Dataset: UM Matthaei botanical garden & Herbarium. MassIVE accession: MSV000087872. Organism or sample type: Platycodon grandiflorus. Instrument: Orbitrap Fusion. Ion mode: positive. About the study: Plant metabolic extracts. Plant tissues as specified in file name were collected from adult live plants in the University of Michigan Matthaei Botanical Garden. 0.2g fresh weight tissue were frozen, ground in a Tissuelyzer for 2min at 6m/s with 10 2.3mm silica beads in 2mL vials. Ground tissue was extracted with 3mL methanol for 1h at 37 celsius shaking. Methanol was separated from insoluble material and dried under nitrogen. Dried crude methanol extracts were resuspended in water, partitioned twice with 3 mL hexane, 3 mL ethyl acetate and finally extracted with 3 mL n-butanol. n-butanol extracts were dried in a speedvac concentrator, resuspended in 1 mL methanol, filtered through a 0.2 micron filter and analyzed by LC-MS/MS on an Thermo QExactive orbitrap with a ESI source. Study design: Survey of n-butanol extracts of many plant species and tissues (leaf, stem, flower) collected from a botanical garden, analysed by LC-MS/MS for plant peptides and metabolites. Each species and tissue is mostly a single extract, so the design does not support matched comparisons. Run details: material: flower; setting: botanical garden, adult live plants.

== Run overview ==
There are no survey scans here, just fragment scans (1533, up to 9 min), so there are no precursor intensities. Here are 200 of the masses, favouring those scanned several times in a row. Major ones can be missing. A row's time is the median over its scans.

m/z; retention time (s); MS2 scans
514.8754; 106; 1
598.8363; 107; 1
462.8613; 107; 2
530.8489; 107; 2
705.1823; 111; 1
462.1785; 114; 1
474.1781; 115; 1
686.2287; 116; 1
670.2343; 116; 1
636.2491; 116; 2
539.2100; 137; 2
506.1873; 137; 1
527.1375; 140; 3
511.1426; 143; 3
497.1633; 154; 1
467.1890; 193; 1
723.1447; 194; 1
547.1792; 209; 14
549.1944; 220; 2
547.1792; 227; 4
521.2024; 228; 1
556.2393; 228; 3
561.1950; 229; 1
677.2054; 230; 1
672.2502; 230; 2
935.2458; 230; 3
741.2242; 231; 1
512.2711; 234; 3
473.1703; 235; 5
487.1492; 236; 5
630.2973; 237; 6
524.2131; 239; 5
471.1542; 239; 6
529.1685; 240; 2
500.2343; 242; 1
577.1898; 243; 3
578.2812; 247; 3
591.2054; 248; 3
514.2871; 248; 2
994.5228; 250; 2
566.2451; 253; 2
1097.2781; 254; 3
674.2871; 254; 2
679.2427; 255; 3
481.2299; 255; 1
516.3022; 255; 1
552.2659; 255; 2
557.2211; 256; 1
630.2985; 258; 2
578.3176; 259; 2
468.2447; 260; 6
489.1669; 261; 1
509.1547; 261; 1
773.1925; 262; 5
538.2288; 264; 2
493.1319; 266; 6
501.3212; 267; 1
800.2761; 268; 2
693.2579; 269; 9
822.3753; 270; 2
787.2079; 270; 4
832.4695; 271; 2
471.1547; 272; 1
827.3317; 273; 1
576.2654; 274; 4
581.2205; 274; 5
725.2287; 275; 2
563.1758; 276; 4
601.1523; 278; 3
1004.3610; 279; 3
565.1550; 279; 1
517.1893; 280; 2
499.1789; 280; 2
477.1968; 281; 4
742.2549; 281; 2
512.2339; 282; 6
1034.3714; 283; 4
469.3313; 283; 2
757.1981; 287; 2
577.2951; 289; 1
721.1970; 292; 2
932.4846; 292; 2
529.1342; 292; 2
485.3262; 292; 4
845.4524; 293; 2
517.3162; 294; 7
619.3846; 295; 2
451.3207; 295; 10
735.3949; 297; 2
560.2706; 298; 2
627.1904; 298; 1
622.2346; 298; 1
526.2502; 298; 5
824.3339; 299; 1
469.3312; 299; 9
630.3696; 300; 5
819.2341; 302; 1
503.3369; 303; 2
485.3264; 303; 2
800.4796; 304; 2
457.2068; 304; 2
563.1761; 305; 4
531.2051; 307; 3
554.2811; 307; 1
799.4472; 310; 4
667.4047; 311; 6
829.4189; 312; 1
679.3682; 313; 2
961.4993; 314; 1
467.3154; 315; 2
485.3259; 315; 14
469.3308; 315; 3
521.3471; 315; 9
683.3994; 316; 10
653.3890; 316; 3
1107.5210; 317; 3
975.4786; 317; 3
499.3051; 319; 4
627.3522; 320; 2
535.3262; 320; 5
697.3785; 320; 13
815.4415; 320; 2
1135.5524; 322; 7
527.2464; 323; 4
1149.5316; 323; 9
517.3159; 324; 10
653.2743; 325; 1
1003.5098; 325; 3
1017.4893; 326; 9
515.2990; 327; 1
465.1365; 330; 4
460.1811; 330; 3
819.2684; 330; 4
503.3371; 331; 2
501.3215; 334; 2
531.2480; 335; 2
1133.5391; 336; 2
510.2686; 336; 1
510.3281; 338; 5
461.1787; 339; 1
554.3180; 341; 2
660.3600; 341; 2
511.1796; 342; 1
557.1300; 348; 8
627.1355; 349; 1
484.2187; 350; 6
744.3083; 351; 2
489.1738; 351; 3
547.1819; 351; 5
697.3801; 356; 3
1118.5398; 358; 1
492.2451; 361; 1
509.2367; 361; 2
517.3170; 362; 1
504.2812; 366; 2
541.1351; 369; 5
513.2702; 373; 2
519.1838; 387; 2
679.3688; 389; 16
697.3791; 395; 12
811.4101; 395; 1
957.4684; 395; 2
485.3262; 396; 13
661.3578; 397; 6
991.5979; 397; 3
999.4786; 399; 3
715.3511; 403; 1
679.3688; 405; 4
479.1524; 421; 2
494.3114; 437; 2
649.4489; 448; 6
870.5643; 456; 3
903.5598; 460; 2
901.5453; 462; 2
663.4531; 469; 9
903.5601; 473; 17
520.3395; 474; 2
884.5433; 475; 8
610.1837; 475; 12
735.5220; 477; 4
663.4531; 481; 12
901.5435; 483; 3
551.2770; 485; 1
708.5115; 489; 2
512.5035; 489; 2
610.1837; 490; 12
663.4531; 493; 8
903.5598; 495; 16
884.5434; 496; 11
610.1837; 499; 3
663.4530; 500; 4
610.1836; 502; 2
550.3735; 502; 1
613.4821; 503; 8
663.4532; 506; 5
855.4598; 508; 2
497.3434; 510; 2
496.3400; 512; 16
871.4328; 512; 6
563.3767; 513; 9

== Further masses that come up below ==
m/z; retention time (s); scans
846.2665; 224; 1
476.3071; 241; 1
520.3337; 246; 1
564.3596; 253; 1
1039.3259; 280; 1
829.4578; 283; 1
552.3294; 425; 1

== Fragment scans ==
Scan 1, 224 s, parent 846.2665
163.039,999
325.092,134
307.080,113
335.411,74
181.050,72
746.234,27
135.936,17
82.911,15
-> [M+NH4]+ of C36H44O22; a weak lead is O=C(C=Cc1ccc(OC2OC(CO)C(O)C(O)C2O)c(O)c1)OCC1OC(OC(=O)C=Cc2ccc(OC3OC(CO)C(O)C(O)C3O)c(O)c2)C(O)C(O)C1O or something close to it.
Peaks: 325.092: C15H17O8+; 307.080: C15H15O7+; 181.050: C9H9O4+; 163.039: C9H7O3+

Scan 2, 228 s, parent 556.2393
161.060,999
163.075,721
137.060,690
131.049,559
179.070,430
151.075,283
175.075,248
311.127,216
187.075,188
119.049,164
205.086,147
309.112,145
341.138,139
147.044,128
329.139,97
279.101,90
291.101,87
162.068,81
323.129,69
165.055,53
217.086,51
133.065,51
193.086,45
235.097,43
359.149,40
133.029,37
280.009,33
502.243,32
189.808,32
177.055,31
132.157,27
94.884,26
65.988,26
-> [M+NH4]+ of C26H34O12; a weak lead is COc1cc(C(OC2OC(CO)C(O)C(O)C2O)C(CO)Oc2ccc(C=CCO)cc2OC)ccc1O or something close to it.
Peaks: 359.149: C20H23O6+; 329.139: C19H21O5+; 291.101: C19H15O3+; 279.101: C18H15O3+; 235.097: C13H15O4+; 217.086: C13H13O3+; 205.086: C12H13O3+; 193.086: C11H13O3+; 187.075: C12H11O2+; 179.070: C10H11O3+; 175.075: C11H11O2+; 165.055: C9H9O3+; 163.075: C10H11O2+; 161.060: C10H9O2+; 151.075: C9H11O2+; 147.044: C9H7O2+; 137.060: C8H9O2+; 133.065: C9H9O+; 131.049: C9H7O+; 119.049: C8H7O+

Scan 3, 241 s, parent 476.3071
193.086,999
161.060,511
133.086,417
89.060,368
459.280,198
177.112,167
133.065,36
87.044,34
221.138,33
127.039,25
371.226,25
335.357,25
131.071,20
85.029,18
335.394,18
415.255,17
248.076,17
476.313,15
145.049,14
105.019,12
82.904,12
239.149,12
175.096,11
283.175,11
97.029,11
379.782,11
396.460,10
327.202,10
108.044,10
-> Likely decaethylene glycol, OCCOCCOCCOCCOCCOCCOCCOCCOCCOCCO (C20H42O11, [M+NH4]+).
Chance of each structure for C20H42O11 [M+NH4]+: decaethylene glycol, OCCOCCOCCOCCOCCOCCOCCOCCOCCOCCO 83%; other 17%
Peaks: 459.280: C20H43O11+; 193.086: C11H13O3+; 177.112: C8H17O4+ from *CCOCCOCCOCCO; 161.060: C10H9O2+; 133.086: C6H13O3+ from *CCOCCOCCO; 89.060: C4H9O2+ from *CCOCCO

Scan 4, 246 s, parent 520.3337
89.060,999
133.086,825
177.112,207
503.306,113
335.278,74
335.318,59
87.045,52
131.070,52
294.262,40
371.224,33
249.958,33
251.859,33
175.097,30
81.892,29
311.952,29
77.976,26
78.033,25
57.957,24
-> C22H46O12, [M+NH4]+: undecaethylene glycol or an isomer (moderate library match). OCCOCCOCCOCCOCCOCCOCCOCCOCCOCCOCCO.
Peaks: 503.306: C22H47O12+; 177.112: C8H17O4+; 175.097: C8H15O4+; 133.086: C6H13O3+; 131.070: C6H11O3+; 89.060: C4H9O2+; 87.045: C4H7O2+

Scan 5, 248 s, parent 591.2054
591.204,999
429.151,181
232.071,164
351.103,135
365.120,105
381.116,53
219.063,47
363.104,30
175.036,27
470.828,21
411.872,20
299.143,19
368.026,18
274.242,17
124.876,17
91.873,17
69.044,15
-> [M+Na]+ of C27H36O13; a weak lead is Citrusin B, COc1cc(C(O)C(CO)Oc2c(OC)cc(C=CCO)cc2OC)ccc1OC1OC(CO)C(O)C(O)C1O or something close to it. Likely class: Lignan glycosides.
Peaks: 591.204: C27H36NaO13+ precursor; 429.151: C21H26NaO8+; 381.116: C16H22NaO9+; 365.120: C16H22NaO8+; 363.104: C16H20NaO8+; 351.103: C15H20NaO8+; 299.143: C22H19O+; 232.071: C11H13NaO4+•; 219.063: C10H12NaO4+; 175.036: C8H8NaO3+

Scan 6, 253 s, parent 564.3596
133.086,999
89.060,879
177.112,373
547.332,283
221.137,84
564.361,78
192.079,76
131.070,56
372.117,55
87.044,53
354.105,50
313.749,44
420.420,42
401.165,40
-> Level 3: C24H50O13 | [M+NH4]+ | dodecaethylene glycol or isomer | OCCOCCOCCOCCOCCOCCOCCOCCOCCOCCOCCOCCO.
Peaks: 564.361: C24H54NO13+ precursor; 547.332: C24H51O13+; 177.112: C8H17O4+; 133.086: C6H13O3+; 131.070: C6H11O3+; 89.060: C4H9O2+; 87.044: C4H7O2+

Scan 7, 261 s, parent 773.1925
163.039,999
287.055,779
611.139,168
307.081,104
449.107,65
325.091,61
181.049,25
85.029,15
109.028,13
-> [M+H]+ of C36H36O19; a weak lead is O=C(C=Cc1ccc(O)c(O)c1)OCC1OC(Oc2c(-c3ccc(O)cc3)oc3cc(OC4OC(CO)C(O)C(O)C4O)cc(O)c3c2=O)C(O)C(O)C1O or something close to it.
Chance of each structure for C36H36O19 [M+H]+: O=C(C=Cc1ccc(O)c(O)c1)OCC1OC(Oc2c(-c3ccc(O)cc3)oc3cc(OC4OC(CO)C(O)C(O)C4O)cc(O)c3c2=O)C(O)C(O)C1O 9%; O=C(C=Cc1ccc(O)c(O)c1)OCC1OC(Oc2cc(O)c3c(=O)c(OC4OC(CO)C(O)C(O)C4O)c(-c4ccc(O)cc4)oc3c2)C(O)C(O)C1O (in silico) 3%; other 88%
Peaks: 611.139: C30H27O14+; 449.107: C21H21O11+; 325.091: C15H17O8+; 307.081: C15H15O7+; 287.055: C15H11O6+; 163.039: C9H7O3+

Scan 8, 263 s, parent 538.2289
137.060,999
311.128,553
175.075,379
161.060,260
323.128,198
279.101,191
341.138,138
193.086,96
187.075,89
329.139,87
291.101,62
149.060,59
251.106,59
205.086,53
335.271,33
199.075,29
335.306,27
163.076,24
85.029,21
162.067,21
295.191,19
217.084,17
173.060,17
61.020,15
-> [M+NH4]+ of C26H32O11; a weak lead is COc1cc(C2Oc3c(OC)cc(C=CCO)cc3C2COC2OC(CO)C(O)C(O)C2O)ccc1O or something close to it.
Peaks: 341.138: C20H21O5+; 329.139: C19H21O5+; 311.128: C19H19O4+; 291.101: C19H15O3+; 279.101: C18H15O3+; 251.106: C17H15O2+; 205.086: C12H13O3+; 193.086: C11H13O3+; 187.075: C12H11O2+; 175.075: C11H11O2+; 161.060: C10H9O2+; 149.060: C9H9O2+; 137.060: C8H9O2+

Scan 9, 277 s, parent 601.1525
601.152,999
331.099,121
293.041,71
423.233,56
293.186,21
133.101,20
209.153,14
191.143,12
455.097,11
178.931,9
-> [M+Na]+ of C27H30O14; probably Rhoifolin, CC1OC(OC2C(Oc3cc(O)c4c(=O)cc(-c5ccc(O)cc5)oc4c3)OC(CO)C(O)C2O)C(O)C(O)C1O or a near isomer.
Chance of each structure for C27H30O14 [M+Na]+: Rhoifolin, CC1OC(OC2C(Oc3cc(O)c4c(=O)cc(-c5ccc(O)cc5)oc4c3)OC(CO)C(O)C2O)C(O)C(O)C1O 7%; Isorhoifolin, CC1OC(OCC2OC(Oc3cc(O)c4c(=O)cc(-c5ccc(O)cc5)oc4c3)C(O)C(O)C2O)C(O)C(O)C1O 6%; other 87%
Peaks: 601.152: C27H30NaO14+ precursor; 331.099: C12H20NaO9+; 293.041: C15H10NaO5+; 209.153: C13H21O2+; 191.143: C13H19O+; 133.101: C10H13+

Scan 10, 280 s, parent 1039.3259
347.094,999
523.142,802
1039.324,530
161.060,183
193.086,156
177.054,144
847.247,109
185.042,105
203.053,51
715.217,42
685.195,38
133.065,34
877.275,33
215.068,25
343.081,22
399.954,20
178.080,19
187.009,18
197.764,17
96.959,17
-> [M+Na]+ of C45H60O26; a weak lead is COc1cc(C=CC(=O)CC(=O)C=Cc2ccc(OC3OC(CO)C(OC4OC(CO)C(O)C(O)C4O)C(O)C3O)c(OC)c2)ccc1OC1OC(CO)C(OC2OC(CO)C(O)C(O)C2O)C(O)C1O or something close to it.
Peaks: 1039.324: C45H60NaO26+ precursor; 347.094: C12H20NaO10+; 203.053: C6H12NaO6+; 193.086: C11H13O3+; 185.042: C6H10NaO5+; 177.054: C10H9O3+; 161.060: C10H9O2+

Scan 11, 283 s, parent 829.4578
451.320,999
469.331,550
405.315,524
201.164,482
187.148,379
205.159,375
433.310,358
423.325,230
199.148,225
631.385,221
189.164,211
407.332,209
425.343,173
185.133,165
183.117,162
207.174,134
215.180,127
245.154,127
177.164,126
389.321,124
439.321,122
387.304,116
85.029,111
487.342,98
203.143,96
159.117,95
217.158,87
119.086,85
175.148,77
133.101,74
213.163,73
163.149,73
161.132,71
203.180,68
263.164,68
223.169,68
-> [M+H]+ of C42H68O16; a weak lead is CC1(C)CCC2(C(=O)OC3OC(CO)C(O)C(O)C3O)CCC3(C)C(=CCC4C5(C)CC(O)C(OC6OC(CO)C(O)C(O)C6O)C(C)(CO)C5CCC43C)C2C1O or something close to it.
Peaks: 631.385: C36H55O9+; 487.342: C30H47O5+; 469.331: C30H45O4+; 451.320: C30H43O3+; 439.321: C29H43O3+; 433.310: C30H41O2+; 425.343: C29H45O2+; 423.325: C29H43O2+; 407.332: C29H43O+; 405.315: C29H41O+; 389.321: C29H41+; 387.304: C29H39+; 263.164: C16H23O3+; 245.154: C16H21O2+; 223.169: C14H23O2+; 217.158: C15H21O+; 215.180: C16H23+; 213.163: C16H21+; 207.174: C14H23O+; 205.159: C14H21O+; 203.180: C15H23+; 203.143: C14H19O+; 201.164: C15H21+; 199.148: C15H19+; 189.164: C14H21+; 187.148: C14H19+; 185.133: C14H17+; 183.117: C14H15+; 177.164: C13H21+; 175.148: C13H19+; 163.149: C12H19+; 161.132: C12H17+; 159.117: C12H15+; 133.101: C10H13+; 119.086: C9H11+; 85.029: C4H5O2+

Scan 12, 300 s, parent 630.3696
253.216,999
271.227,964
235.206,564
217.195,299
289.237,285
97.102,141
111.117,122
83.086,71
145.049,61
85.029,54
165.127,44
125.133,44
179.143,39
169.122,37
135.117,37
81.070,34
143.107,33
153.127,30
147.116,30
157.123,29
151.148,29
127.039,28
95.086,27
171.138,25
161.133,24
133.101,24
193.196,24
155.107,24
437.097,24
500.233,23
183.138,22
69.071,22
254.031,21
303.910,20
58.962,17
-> [M+NH4]+ of C28H52O14; a weak lead is O=C(O)CCCCCCCCCCCCCC(O)COC1OC(CO)C(OC2OC(CO)C(O)C(O)C2O)C(O)C1O or something close to it.
Peaks: 289.237: C16H33O4+; 271.227: C16H31O3+; 253.216: C16H29O2+; 235.206: C16H27O+; 217.195: C16H25+; 165.127: C11H17O+; 145.049: C6H9O4+; 125.133: C9H17+; 111.117: C8H15+; 97.102: C7H13+; 85.029: C4H5O2+; 83.086: C6H11+

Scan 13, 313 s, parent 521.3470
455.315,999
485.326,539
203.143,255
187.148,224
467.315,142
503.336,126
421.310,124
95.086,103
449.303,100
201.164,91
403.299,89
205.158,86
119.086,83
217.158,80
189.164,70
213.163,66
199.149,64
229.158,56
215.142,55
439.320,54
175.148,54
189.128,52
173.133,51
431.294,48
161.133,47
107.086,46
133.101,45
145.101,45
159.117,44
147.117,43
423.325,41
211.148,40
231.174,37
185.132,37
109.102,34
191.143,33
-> Formula C30H48O7, ion [M+H]+. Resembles Platicodigenin (OC(=O)C12CCC(C)(C)CC1C1=CCC3C4(C)CC(O)C(O)C(CO)(CO)C4CCC3(C)C1(C)CC2O) but not peak for peak; possibly an isomer.
Peaks: 503.336: C30H47O6+; 485.326: C30H45O5+; 467.315: C30H43O4+; 455.315: C29H43O4+; 449.303: C30H41O3+; 439.320: C29H43O3+; 431.294: C30H39O2+; 421.310: C29H41O2+; 403.299: C29H39O+; 231.174: C16H23O+; 229.158: C16H21O+; 217.158: C15H21O+; 215.142: C15H19O+; 213.163: C16H21+; 211.148: C16H19+; 205.158: C14H21O+; 203.143: C14H19O+; 201.164: C15H21+; 199.149: C15H19+; 189.164: C14H21+; 189.128: C13H17O+; 187.148: C14H19+; 185.132: C14H17+; 175.148: C13H19+; 173.133: C13H17+; 159.117: C12H15+; 145.101: C11H13+; 119.086: C9H11+

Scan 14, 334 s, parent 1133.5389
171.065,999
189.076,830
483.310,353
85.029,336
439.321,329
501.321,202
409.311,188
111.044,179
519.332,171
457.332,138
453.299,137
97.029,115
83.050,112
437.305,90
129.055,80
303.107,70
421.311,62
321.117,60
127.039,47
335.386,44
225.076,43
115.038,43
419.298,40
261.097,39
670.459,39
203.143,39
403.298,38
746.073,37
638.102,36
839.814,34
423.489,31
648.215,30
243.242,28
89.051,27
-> [M+H]+ of C54H84O25; a weak lead is Ageratoside A4, CC(=O)OC1C(C)OC(OC2C(OC(=O)C34CCC(C)(C)CC3C3=CCC5C6(C)CC(O)C(OC7OC(CO)C(O)C(O)C7O)C(C)(C(=O)O)C6CCC5(C)C3(C)CC4O)OCC(O)C2O)C(O)C1OC1OCC(O)C(O)C1O or something close to it.
Peaks: 519.332: C30H47O7+; 501.321: C30H45O6+; 483.310: C30H43O5+; 457.332: C29H45O4+; 453.299: C29H41O4+; 439.321: C29H43O3+; 437.305: C29H41O3+; 421.311: C29H41O2+; 409.311: C28H41O2+; 321.117: C13H21O9+; 303.107: C13H19O8+; 225.076: C11H13O5+; 189.076: C8H13O5+; 171.065: C8H11O4+; 129.055: C6H9O3+; 127.039: C6H7O3+; 115.038: C5H7O3+; 111.044: C6H7O2+; 97.029: C5H5O2+; 85.029: C4H5O2+; 83.050: C5H7O+

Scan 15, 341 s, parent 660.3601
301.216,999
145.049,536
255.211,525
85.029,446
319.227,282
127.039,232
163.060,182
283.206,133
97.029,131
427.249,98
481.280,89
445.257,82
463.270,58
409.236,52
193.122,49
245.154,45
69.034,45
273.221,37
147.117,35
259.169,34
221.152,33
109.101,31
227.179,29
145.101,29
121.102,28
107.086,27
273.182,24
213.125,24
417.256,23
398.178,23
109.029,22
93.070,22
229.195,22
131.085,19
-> [M+NH4]+ of C32H50O13; a weak lead is Steviolbioside, C=C1CC23CCC4C(C)(C(=O)O)CCCC4(C)C2CCC1(OC1OC(CO)C(O)C(O)C1OC1OC(CO)C(O)C(O)C1O)C3 or something close to it.
Chance of each structure for C32H50O13 [M+NH4]+: Steviolbioside, C=C1CC23CCC4C(C)(C(=O)O)CCCC4(C)C2CCC1(OC1OC(CO)C(O)C(O)C1OC1OC(CO)C(O)C(O)C1O)C3 24%; other 76%
Peaks: 481.280: C26H41O8+; 463.270: C26H39O7+; 319.227: C20H31O3+; 301.216: C20H29O2+; 283.206: C20H27O+; 255.211: C19H27+; 245.154: C16H21O2+; 193.122: C12H17O2+; 163.060: C6H11O5+; 145.049: C6H9O4+; 127.039: C6H7O3+; 97.029: C5H5O2+; 85.029: C4H5O2+; 69.034: C4H5O+

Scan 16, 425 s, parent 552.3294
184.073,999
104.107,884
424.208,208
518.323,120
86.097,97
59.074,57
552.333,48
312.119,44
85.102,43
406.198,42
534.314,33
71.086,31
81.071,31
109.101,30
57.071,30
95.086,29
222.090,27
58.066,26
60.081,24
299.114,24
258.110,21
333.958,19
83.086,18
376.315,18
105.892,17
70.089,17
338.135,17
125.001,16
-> A weak lead: LPC 18:2;O2, C26H50NO9P, [M+H]+.
Peaks: 552.333: C26H51NO9P+ precursor; 424.208: C18H35NO8P+; 406.198: C18H33NO7P+; 184.073: C5H15NO4P+; 104.107: C5H14NO+; 86.097: C5H12N+; 85.102: C6H13+

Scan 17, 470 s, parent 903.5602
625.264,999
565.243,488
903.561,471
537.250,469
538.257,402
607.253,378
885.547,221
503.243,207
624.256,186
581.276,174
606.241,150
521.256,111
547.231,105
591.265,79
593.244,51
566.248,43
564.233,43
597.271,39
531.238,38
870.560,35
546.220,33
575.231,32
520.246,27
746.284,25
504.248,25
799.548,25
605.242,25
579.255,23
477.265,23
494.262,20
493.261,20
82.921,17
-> [M+H]+ of C55H74N4O7; a weak lead is C=Cc1c(C)c2cc3nc(c4c5nc(cc6[nH]c(cc1[nH]2)c(C)c6CC)C(C)=C5C(=O)OC4(O)C(=O)OC)C(CCC(=O)OCC=C(C)CCCC(C)CCCC(C)CCCC(C)C)C3C or something close to it. Likely class: Tetrapyrroles and derivatives.
Peaks: 903.561: C55H75N4O7+ precursor; 625.264: C35H37N4O7+; 624.256: C35H36N4O7+•; 607.253: C35H35N4O6+; 581.276: C34H37N4O5+; 565.243: C33H33N4O5+; 547.231: C30H33N3O7+•; 537.250: C32H33N4O4+

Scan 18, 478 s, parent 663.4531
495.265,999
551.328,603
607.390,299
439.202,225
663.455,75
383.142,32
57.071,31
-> [M+H]+ of Tris(2,4-di-tert-butylphenyl)phosphate (C42H63O4P); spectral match. CC(C)(C)c1ccc(OP(=O)(Oc2ccc(C(C)(C)C)cc2C(C)(C)C)Oc2ccc(C(C)(C)C)cc2C(C)(C)C)c(C(C)(C)C)c1.
Peaks: 663.455: C42H64O4P+ precursor; 607.390: C38H56O4P+; 551.328: C34H48O4P+; 495.265: C30H40O4P+; 439.202: C26H32O4P+; 383.142: C22H24O4P+

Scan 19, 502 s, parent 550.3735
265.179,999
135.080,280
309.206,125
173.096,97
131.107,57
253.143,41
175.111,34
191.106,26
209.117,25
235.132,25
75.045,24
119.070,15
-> Tentatively CCCCOCCOCC(O)COc1ccc(C(C)(C)c2ccc(OCC(O)COCCCC)cc2)cc1 (C31H48O7, [M+NH4]+).
Chance of each structure for C31H48O7 [M+NH4]+: CCCCOCCOCC(O)COc1ccc(C(C)(C)c2ccc(OCC(O)COCCCC)cc2)cc1 65%; CC(C)COCCOCC(O)COc1ccc(C(C)(C)c2ccc(OCC(O)COCC(C)C)cc2)cc1 (in silico) 3%; other 32%
Peaks: 309.206: C18H29O4+; 265.179: C16H25O3+; 253.143: C14H21O4+; 173.096: C12H13O+; 135.080: C9H11O+; 131.107: C7H15O2+

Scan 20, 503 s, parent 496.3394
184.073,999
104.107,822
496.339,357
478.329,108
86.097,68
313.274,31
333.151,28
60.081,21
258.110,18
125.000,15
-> Fragments are those of a lysophosphatidylcholine. Mass fits LPC 16:0, C24H50NO7P, as [M+H]+.
Peaks: 496.339: C24H51NO7P+ precursor; 478.329: C24H49NO6P+; 184.073: C5H15NO4P+; 104.107: C5H14NO+; 86.097: C5H12N+

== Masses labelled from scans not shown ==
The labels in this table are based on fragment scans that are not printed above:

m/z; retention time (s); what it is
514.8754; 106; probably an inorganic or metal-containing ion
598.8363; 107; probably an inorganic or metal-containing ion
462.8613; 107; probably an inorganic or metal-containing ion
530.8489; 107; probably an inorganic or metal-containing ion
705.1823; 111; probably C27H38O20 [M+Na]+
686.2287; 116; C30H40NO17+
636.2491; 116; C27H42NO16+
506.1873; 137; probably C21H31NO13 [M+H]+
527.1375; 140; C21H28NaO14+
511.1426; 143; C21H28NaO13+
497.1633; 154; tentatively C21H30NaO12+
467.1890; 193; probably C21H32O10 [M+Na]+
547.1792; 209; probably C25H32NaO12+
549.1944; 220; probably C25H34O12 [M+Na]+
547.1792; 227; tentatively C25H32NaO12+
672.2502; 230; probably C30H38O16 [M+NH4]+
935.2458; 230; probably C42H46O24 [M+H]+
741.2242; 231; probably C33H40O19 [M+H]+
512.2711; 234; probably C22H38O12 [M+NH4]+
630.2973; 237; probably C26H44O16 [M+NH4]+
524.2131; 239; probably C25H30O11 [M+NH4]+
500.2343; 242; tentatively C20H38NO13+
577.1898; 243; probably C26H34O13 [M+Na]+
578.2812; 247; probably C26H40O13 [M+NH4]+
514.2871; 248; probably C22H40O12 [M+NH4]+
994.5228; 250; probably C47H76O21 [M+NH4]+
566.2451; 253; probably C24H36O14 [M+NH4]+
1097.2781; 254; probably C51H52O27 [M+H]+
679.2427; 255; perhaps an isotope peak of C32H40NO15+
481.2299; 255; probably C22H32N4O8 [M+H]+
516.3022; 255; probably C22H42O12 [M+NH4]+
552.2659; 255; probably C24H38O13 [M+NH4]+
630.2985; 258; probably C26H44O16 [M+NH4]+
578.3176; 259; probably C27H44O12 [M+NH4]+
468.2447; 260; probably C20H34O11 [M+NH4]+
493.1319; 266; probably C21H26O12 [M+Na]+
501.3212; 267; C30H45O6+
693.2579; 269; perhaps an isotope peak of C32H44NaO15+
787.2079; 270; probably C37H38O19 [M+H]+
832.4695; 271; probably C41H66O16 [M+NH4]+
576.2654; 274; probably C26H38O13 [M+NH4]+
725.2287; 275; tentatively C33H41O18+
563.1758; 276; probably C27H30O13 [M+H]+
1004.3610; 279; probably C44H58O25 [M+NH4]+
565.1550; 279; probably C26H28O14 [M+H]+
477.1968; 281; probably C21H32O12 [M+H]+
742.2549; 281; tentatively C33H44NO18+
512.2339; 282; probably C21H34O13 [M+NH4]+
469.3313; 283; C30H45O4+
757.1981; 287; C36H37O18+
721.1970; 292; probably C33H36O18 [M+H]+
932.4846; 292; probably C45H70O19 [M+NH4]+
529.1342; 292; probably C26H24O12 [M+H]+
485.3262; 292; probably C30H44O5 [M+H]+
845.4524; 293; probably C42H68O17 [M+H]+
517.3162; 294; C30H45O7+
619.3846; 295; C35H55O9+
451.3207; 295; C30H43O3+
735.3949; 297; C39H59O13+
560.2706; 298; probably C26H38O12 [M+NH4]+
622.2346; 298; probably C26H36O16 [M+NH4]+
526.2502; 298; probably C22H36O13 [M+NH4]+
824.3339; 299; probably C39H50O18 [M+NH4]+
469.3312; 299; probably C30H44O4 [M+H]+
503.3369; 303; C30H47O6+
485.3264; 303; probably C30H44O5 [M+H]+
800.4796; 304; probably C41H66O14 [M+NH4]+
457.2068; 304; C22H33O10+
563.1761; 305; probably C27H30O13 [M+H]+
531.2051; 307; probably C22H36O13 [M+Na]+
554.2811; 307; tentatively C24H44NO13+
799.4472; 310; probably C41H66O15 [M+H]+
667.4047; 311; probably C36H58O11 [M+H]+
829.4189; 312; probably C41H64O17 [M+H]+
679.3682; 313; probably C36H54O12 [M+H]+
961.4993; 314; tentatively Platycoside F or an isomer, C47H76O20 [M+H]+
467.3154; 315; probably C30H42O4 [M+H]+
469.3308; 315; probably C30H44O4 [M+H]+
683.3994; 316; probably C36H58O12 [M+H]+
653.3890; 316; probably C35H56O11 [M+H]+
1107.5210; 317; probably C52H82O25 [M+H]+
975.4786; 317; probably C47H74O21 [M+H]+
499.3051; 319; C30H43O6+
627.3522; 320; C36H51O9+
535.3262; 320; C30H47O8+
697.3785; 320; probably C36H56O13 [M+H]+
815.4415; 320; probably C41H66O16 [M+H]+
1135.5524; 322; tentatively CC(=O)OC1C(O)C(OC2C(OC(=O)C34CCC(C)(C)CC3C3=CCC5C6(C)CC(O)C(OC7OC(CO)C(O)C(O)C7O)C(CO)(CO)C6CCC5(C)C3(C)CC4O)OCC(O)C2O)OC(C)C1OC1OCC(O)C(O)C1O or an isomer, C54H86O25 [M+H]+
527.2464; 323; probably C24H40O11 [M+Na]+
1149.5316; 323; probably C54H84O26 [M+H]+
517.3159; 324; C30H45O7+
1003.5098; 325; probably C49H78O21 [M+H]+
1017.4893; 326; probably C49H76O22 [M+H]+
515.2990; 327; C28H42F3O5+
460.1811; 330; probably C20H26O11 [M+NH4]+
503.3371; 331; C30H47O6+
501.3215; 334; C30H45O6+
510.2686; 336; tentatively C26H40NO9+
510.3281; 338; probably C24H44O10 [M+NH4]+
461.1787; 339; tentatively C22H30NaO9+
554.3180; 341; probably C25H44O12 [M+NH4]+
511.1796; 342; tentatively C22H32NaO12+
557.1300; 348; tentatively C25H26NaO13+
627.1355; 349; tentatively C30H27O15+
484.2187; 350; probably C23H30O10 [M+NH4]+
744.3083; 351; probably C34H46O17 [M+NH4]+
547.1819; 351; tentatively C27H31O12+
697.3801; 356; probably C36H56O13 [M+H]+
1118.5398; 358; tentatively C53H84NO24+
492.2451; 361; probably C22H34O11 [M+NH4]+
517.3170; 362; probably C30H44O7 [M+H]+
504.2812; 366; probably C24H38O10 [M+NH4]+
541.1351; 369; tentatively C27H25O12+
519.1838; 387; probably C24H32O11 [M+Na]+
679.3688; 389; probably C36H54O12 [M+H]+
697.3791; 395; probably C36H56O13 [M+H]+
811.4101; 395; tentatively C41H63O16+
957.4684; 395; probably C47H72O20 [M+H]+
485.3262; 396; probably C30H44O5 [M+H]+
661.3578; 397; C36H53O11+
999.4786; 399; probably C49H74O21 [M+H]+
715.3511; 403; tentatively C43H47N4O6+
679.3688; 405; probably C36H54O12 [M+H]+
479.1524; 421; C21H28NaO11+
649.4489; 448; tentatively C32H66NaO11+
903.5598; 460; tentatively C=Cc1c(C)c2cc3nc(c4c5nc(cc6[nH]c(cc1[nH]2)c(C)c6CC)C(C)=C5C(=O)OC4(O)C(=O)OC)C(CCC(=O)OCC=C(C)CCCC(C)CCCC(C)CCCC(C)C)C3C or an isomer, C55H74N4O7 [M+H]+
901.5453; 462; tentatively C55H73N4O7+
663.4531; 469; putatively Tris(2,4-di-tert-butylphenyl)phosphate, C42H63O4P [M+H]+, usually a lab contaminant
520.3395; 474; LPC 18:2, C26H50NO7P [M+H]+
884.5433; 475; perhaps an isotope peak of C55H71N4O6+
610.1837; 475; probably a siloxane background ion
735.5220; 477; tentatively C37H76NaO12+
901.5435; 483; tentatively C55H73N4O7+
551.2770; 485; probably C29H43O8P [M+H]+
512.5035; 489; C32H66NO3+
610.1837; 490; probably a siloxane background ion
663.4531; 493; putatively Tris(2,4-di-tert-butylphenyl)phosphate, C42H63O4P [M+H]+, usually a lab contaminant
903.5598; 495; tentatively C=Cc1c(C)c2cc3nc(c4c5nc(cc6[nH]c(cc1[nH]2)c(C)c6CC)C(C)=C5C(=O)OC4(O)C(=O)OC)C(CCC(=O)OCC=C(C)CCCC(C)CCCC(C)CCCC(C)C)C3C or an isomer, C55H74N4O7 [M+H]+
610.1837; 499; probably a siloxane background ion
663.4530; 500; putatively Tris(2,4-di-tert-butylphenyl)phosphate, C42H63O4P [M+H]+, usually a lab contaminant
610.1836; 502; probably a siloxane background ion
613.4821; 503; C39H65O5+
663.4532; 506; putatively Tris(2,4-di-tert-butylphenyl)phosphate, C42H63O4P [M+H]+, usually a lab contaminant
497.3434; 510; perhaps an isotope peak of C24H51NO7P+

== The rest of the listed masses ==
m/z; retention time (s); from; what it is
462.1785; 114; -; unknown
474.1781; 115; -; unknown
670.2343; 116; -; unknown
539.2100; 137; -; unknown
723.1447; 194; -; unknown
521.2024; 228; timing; probably [M+H-H2O]+ of the molecule that gives 556.2393 (C26H34O12)
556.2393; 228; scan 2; tentatively COc1cc(C(OC2OC(CO)C(O)C(O)C2O)C(CO)Oc2ccc(C=CCO)cc2OC)ccc1O or an isomer, C26H34O12 [M+NH4]+
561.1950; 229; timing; probably [M+Na]+ of the molecule that gives 556.2393 (C26H34O12)
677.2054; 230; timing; probably [M+Na]+ of the molecule that gives 672.2502 (C30H38O16)
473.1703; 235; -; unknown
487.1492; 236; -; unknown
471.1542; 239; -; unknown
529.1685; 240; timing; probably [M+Na]+ of the molecule that gives 524.2131 (C25H30O11)
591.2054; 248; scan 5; tentatively Citrusin B or an isomer, C27H36O13 [M+Na]+
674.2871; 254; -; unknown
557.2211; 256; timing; probably [M+Na]+ of the molecule that gives 552.2659 (C24H38O13)
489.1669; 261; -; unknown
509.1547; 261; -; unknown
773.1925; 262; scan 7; tentatively O=C(C=Cc1ccc(O)c(O)c1)OCC1OC(Oc2c(-c3ccc(O)cc3)oc3cc(OC4OC(CO)C(O)C(O)C4O)cc(O)c3c2=O)C(O)C(O)C1O or an isomer, C36H36O19 [M+H]+
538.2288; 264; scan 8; tentatively COc1cc(C2Oc3c(OC)cc(C=CCO)cc3C2COC2OC(CO)C(O)C(O)C2O)ccc1O or an isomer, C26H32O11 [M+NH4]+
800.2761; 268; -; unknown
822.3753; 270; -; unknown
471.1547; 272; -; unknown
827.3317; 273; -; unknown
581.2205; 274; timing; probably [M+Na]+ of the molecule that gives 576.2654 (C26H38O13)
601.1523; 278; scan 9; likely Rhoifolin or an isomer, C27H30O14 [M+Na]+
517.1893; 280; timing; probably [M+Na]+ of the molecule that gives 512.2339 (C21H34O13)
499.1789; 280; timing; probably [M+Na]+ of the molecule that gives 477.1968 (C21H32O12)
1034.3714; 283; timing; probably [M+NH4]+ of the molecule that gives 1039.3259 (C45H60O26)
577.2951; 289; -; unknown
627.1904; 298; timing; probably [M+Na]+ of the molecule that gives 622.2346 (C26H36O16)
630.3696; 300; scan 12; tentatively O=C(O)CCCCCCCCCCCCCC(O)COC1OC(CO)C(OC2OC(CO)C(O)C(O)C2O)C(O)C1O or an isomer, C28H52O14 [M+NH4]+
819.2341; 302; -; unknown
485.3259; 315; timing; probably [M+H-2H2O]+ of the molecule that gives 521.3471 (tentatively Platicodigenin or an isomer)
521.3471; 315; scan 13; tentatively Platicodigenin or an isomer, C30H48O7 [M+H]+
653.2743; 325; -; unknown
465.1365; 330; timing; probably [M+Na]+ of the molecule that gives 460.1811 (C20H26O11)
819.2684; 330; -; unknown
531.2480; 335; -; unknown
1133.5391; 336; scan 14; tentatively Ageratoside A4 or an isomer, C54H84O25 [M+H]+
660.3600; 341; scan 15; tentatively Steviolbioside or an isomer, C32H50O13 [M+NH4]+
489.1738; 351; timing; probably [M+Na]+ of the molecule that gives 484.2187 (C23H30O10)
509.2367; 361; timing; probably [M+Na]+ of the molecule that gives 504.2812 (C24H38O10)
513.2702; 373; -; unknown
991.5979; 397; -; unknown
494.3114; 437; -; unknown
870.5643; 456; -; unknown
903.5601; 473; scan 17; tentatively C=Cc1c(C)c2cc3nc(c4c5nc(cc6[nH]c(cc1[nH]2)c(C)c6CC)C(C)=C5C(=O)OC4(O)C(=O)OC)C(CCC(=O)OCC=C(C)CCCC(C)CCCC(C)CCCC(C)C)C3C or an isomer, C55H74N4O7 [M+H]+
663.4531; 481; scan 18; putatively Tris(2,4-di-tert-butylphenyl)phosphate, C42H63O4P [M+H]+, usually a lab contaminant
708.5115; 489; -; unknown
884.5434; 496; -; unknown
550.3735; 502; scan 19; tentatively CCCCOCCOCC(O)COc1ccc(C(C)(C)c2ccc(OCC(O)COCCCC)cc2)cc1, C31H48O7 [M+NH4]+, usually a lab contaminant
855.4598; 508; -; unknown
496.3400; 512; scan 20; LPC 16:0, C24H50NO7P [M+H]+
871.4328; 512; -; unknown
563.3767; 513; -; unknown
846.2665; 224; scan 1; tentatively O=C(C=Cc1ccc(OC2OC(CO)C(O)C(O)C2O)c(O)c1)OCC1OC(OC(=O)C=Cc2ccc(OC3OC(CO)C(O)C(O)C3O)c(O)c2)C(O)C(O)C1O or an isomer, C36H44O22 [M+NH4]+
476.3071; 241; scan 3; likely decaethylene glycol, C20H42O11 [M+NH4]+, usually a lab contaminant
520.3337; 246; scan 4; tentatively undecaethylene glycol or an isomer, C22H46O12 [M+NH4]+, usually a lab contaminant
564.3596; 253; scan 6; tentatively dodecaethylene glycol or an isomer, C24H50O13 [M+NH4]+, usually a lab contaminant
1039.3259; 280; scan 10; tentatively COc1cc(C=CC(=O)CC(=O)C=Cc2ccc(OC3OC(CO)C(OC4OC(CO)C(O)C(O)C4O)C(O)C3O)c(OC)c2)ccc1OC1OC(CO)C(OC2OC(CO)C(O)C(O)C2O)C(O)C1O or an isomer, C45H60O26 [M+Na]+
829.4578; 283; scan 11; tentatively CC1(C)CCC2(C(=O)OC3OC(CO)C(O)C(O)C3O)CCC3(C)C(=CCC4C5(C)CC(O)C(OC6OC(CO)C(O)C(O)C6O)C(C)(CO)C5CCC43C)C2C1O or an isomer, C42H68O16 [M+H]+
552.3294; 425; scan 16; tentatively LPC 18:2;O2, C26H50NO9P [M+H]+

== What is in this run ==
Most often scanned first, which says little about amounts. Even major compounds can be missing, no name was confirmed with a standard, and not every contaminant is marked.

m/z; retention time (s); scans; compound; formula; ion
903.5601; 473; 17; tentatively C=Cc1c(C)c2cc3nc(c4c5nc(cc6[nH]c(cc1[nH]2)c(C)c6CC)C(C)=C5C(=O)OC4(O)C(=O)OC)C(CCC(=O)OCC=C(C)CCCC(C)CCCC(C)CCCC(C)C)C3C or an isomer; C55H74N4O7; [M+H]+
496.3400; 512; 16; LPC 16:0; C24H50NO7P; [M+H]+
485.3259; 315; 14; tentatively Platicodigenin or an isomer; C30H48O7; probably [M+H-2H2O]+
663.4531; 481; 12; putatively Tris(2,4-di-tert-butylphenyl)phosphate, usually a lab contaminant; C42H63O4P; [M+H]+
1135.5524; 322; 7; tentatively CC(=O)OC1C(O)C(OC2C(OC(=O)C34CCC(C)(C)CC3C3=CCC5C6(C)CC(O)C(OC7OC(CO)C(O)C(O)C7O)C(CO)(CO)C6CCC5(C)C3(C)CC4O)OCC(O)C2O)OC(C)C1OC1OCC(O)C(O)C1O or an isomer; C54H86O25; [M+H]+
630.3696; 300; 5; tentatively O=C(O)CCCCCCCCCCCCCC(O)COC1OC(CO)C(OC2OC(CO)C(O)C(O)C2O)C(O)C1O or an isomer; C28H52O14; [M+NH4]+
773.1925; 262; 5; tentatively O=C(C=Cc1ccc(O)c(O)c1)OCC1OC(Oc2c(-c3ccc(O)cc3)oc3cc(OC4OC(CO)C(O)C(O)C4O)cc(O)c3c2=O)C(O)C(O)C1O or an isomer; C36H36O19; [M+H]+
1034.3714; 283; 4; tentatively COc1cc(C=CC(=O)CC(=O)C=Cc2ccc(OC3OC(CO)C(OC4OC(CO)C(O)C(O)C4O)C(O)C3O)c(OC)c2)ccc1OC1OC(CO)C(OC2OC(CO)C(O)C(O)C2O)C(O)C1O or an isomer; C45H60O26; probably [M+NH4]+
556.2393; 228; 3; tentatively COc1cc(C(OC2OC(CO)C(O)C(O)C2O)C(CO)Oc2ccc(C=CCO)cc2OC)ccc1O or an isomer; C26H34O12; [M+NH4]+
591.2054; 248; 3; tentatively Citrusin B or an isomer; C27H36O13; [M+Na]+
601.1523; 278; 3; likely Rhoifolin or an isomer; C27H30O14; [M+Na]+
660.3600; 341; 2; tentatively Steviolbioside or an isomer; C32H50O13; [M+NH4]+
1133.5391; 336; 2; tentatively Ageratoside A4 or an isomer; C54H84O25; [M+H]+
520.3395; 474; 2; LPC 18:2; C26H50NO7P; [M+H]+
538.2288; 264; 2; tentatively COc1cc(C2Oc3c(OC)cc(C=CCO)cc3C2COC2OC(CO)C(O)C(O)C2O)ccc1O or an isomer; C26H32O11; [M+NH4]+
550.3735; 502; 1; tentatively CCCCOCCOCC(O)COc1ccc(C(C)(C)c2ccc(OCC(O)COCCCC)cc2)cc1, usually a lab contaminant; C31H48O7; [M+NH4]+
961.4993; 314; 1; tentatively Platycoside F or an isomer; C47H76O20; [M+H]+
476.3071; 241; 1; likely decaethylene glycol, usually a lab contaminant; C20H42O11; [M+NH4]+
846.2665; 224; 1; tentatively O=C(C=Cc1ccc(OC2OC(CO)C(O)C(O)C2O)c(O)c1)OCC1OC(OC(=O)C=Cc2ccc(OC3OC(CO)C(O)C(O)C3O)c(O)c2)C(O)C(O)C1O or an isomer; C36H44O22; [M+NH4]+
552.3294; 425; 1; tentatively LPC 18:2;O2; C26H50NO9P; [M+H]+
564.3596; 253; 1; tentatively dodecaethylene glycol or an isomer, usually a lab contaminant; C24H50O13; [M+NH4]+
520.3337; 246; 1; tentatively undecaethylene glycol or an isomer, usually a lab contaminant; C22H46O12; [M+NH4]+
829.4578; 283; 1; tentatively CC1(C)CCC2(C(=O)OC3OC(CO)C(O)C(O)C3O)CCC3(C)C(=CCC4C5(C)CC(O)C(OC6OC(CO)C(O)C(O)C6O)C(C)(CO)C5CCC43C)C2C1O or an isomer; C42H68O16; [M+H]+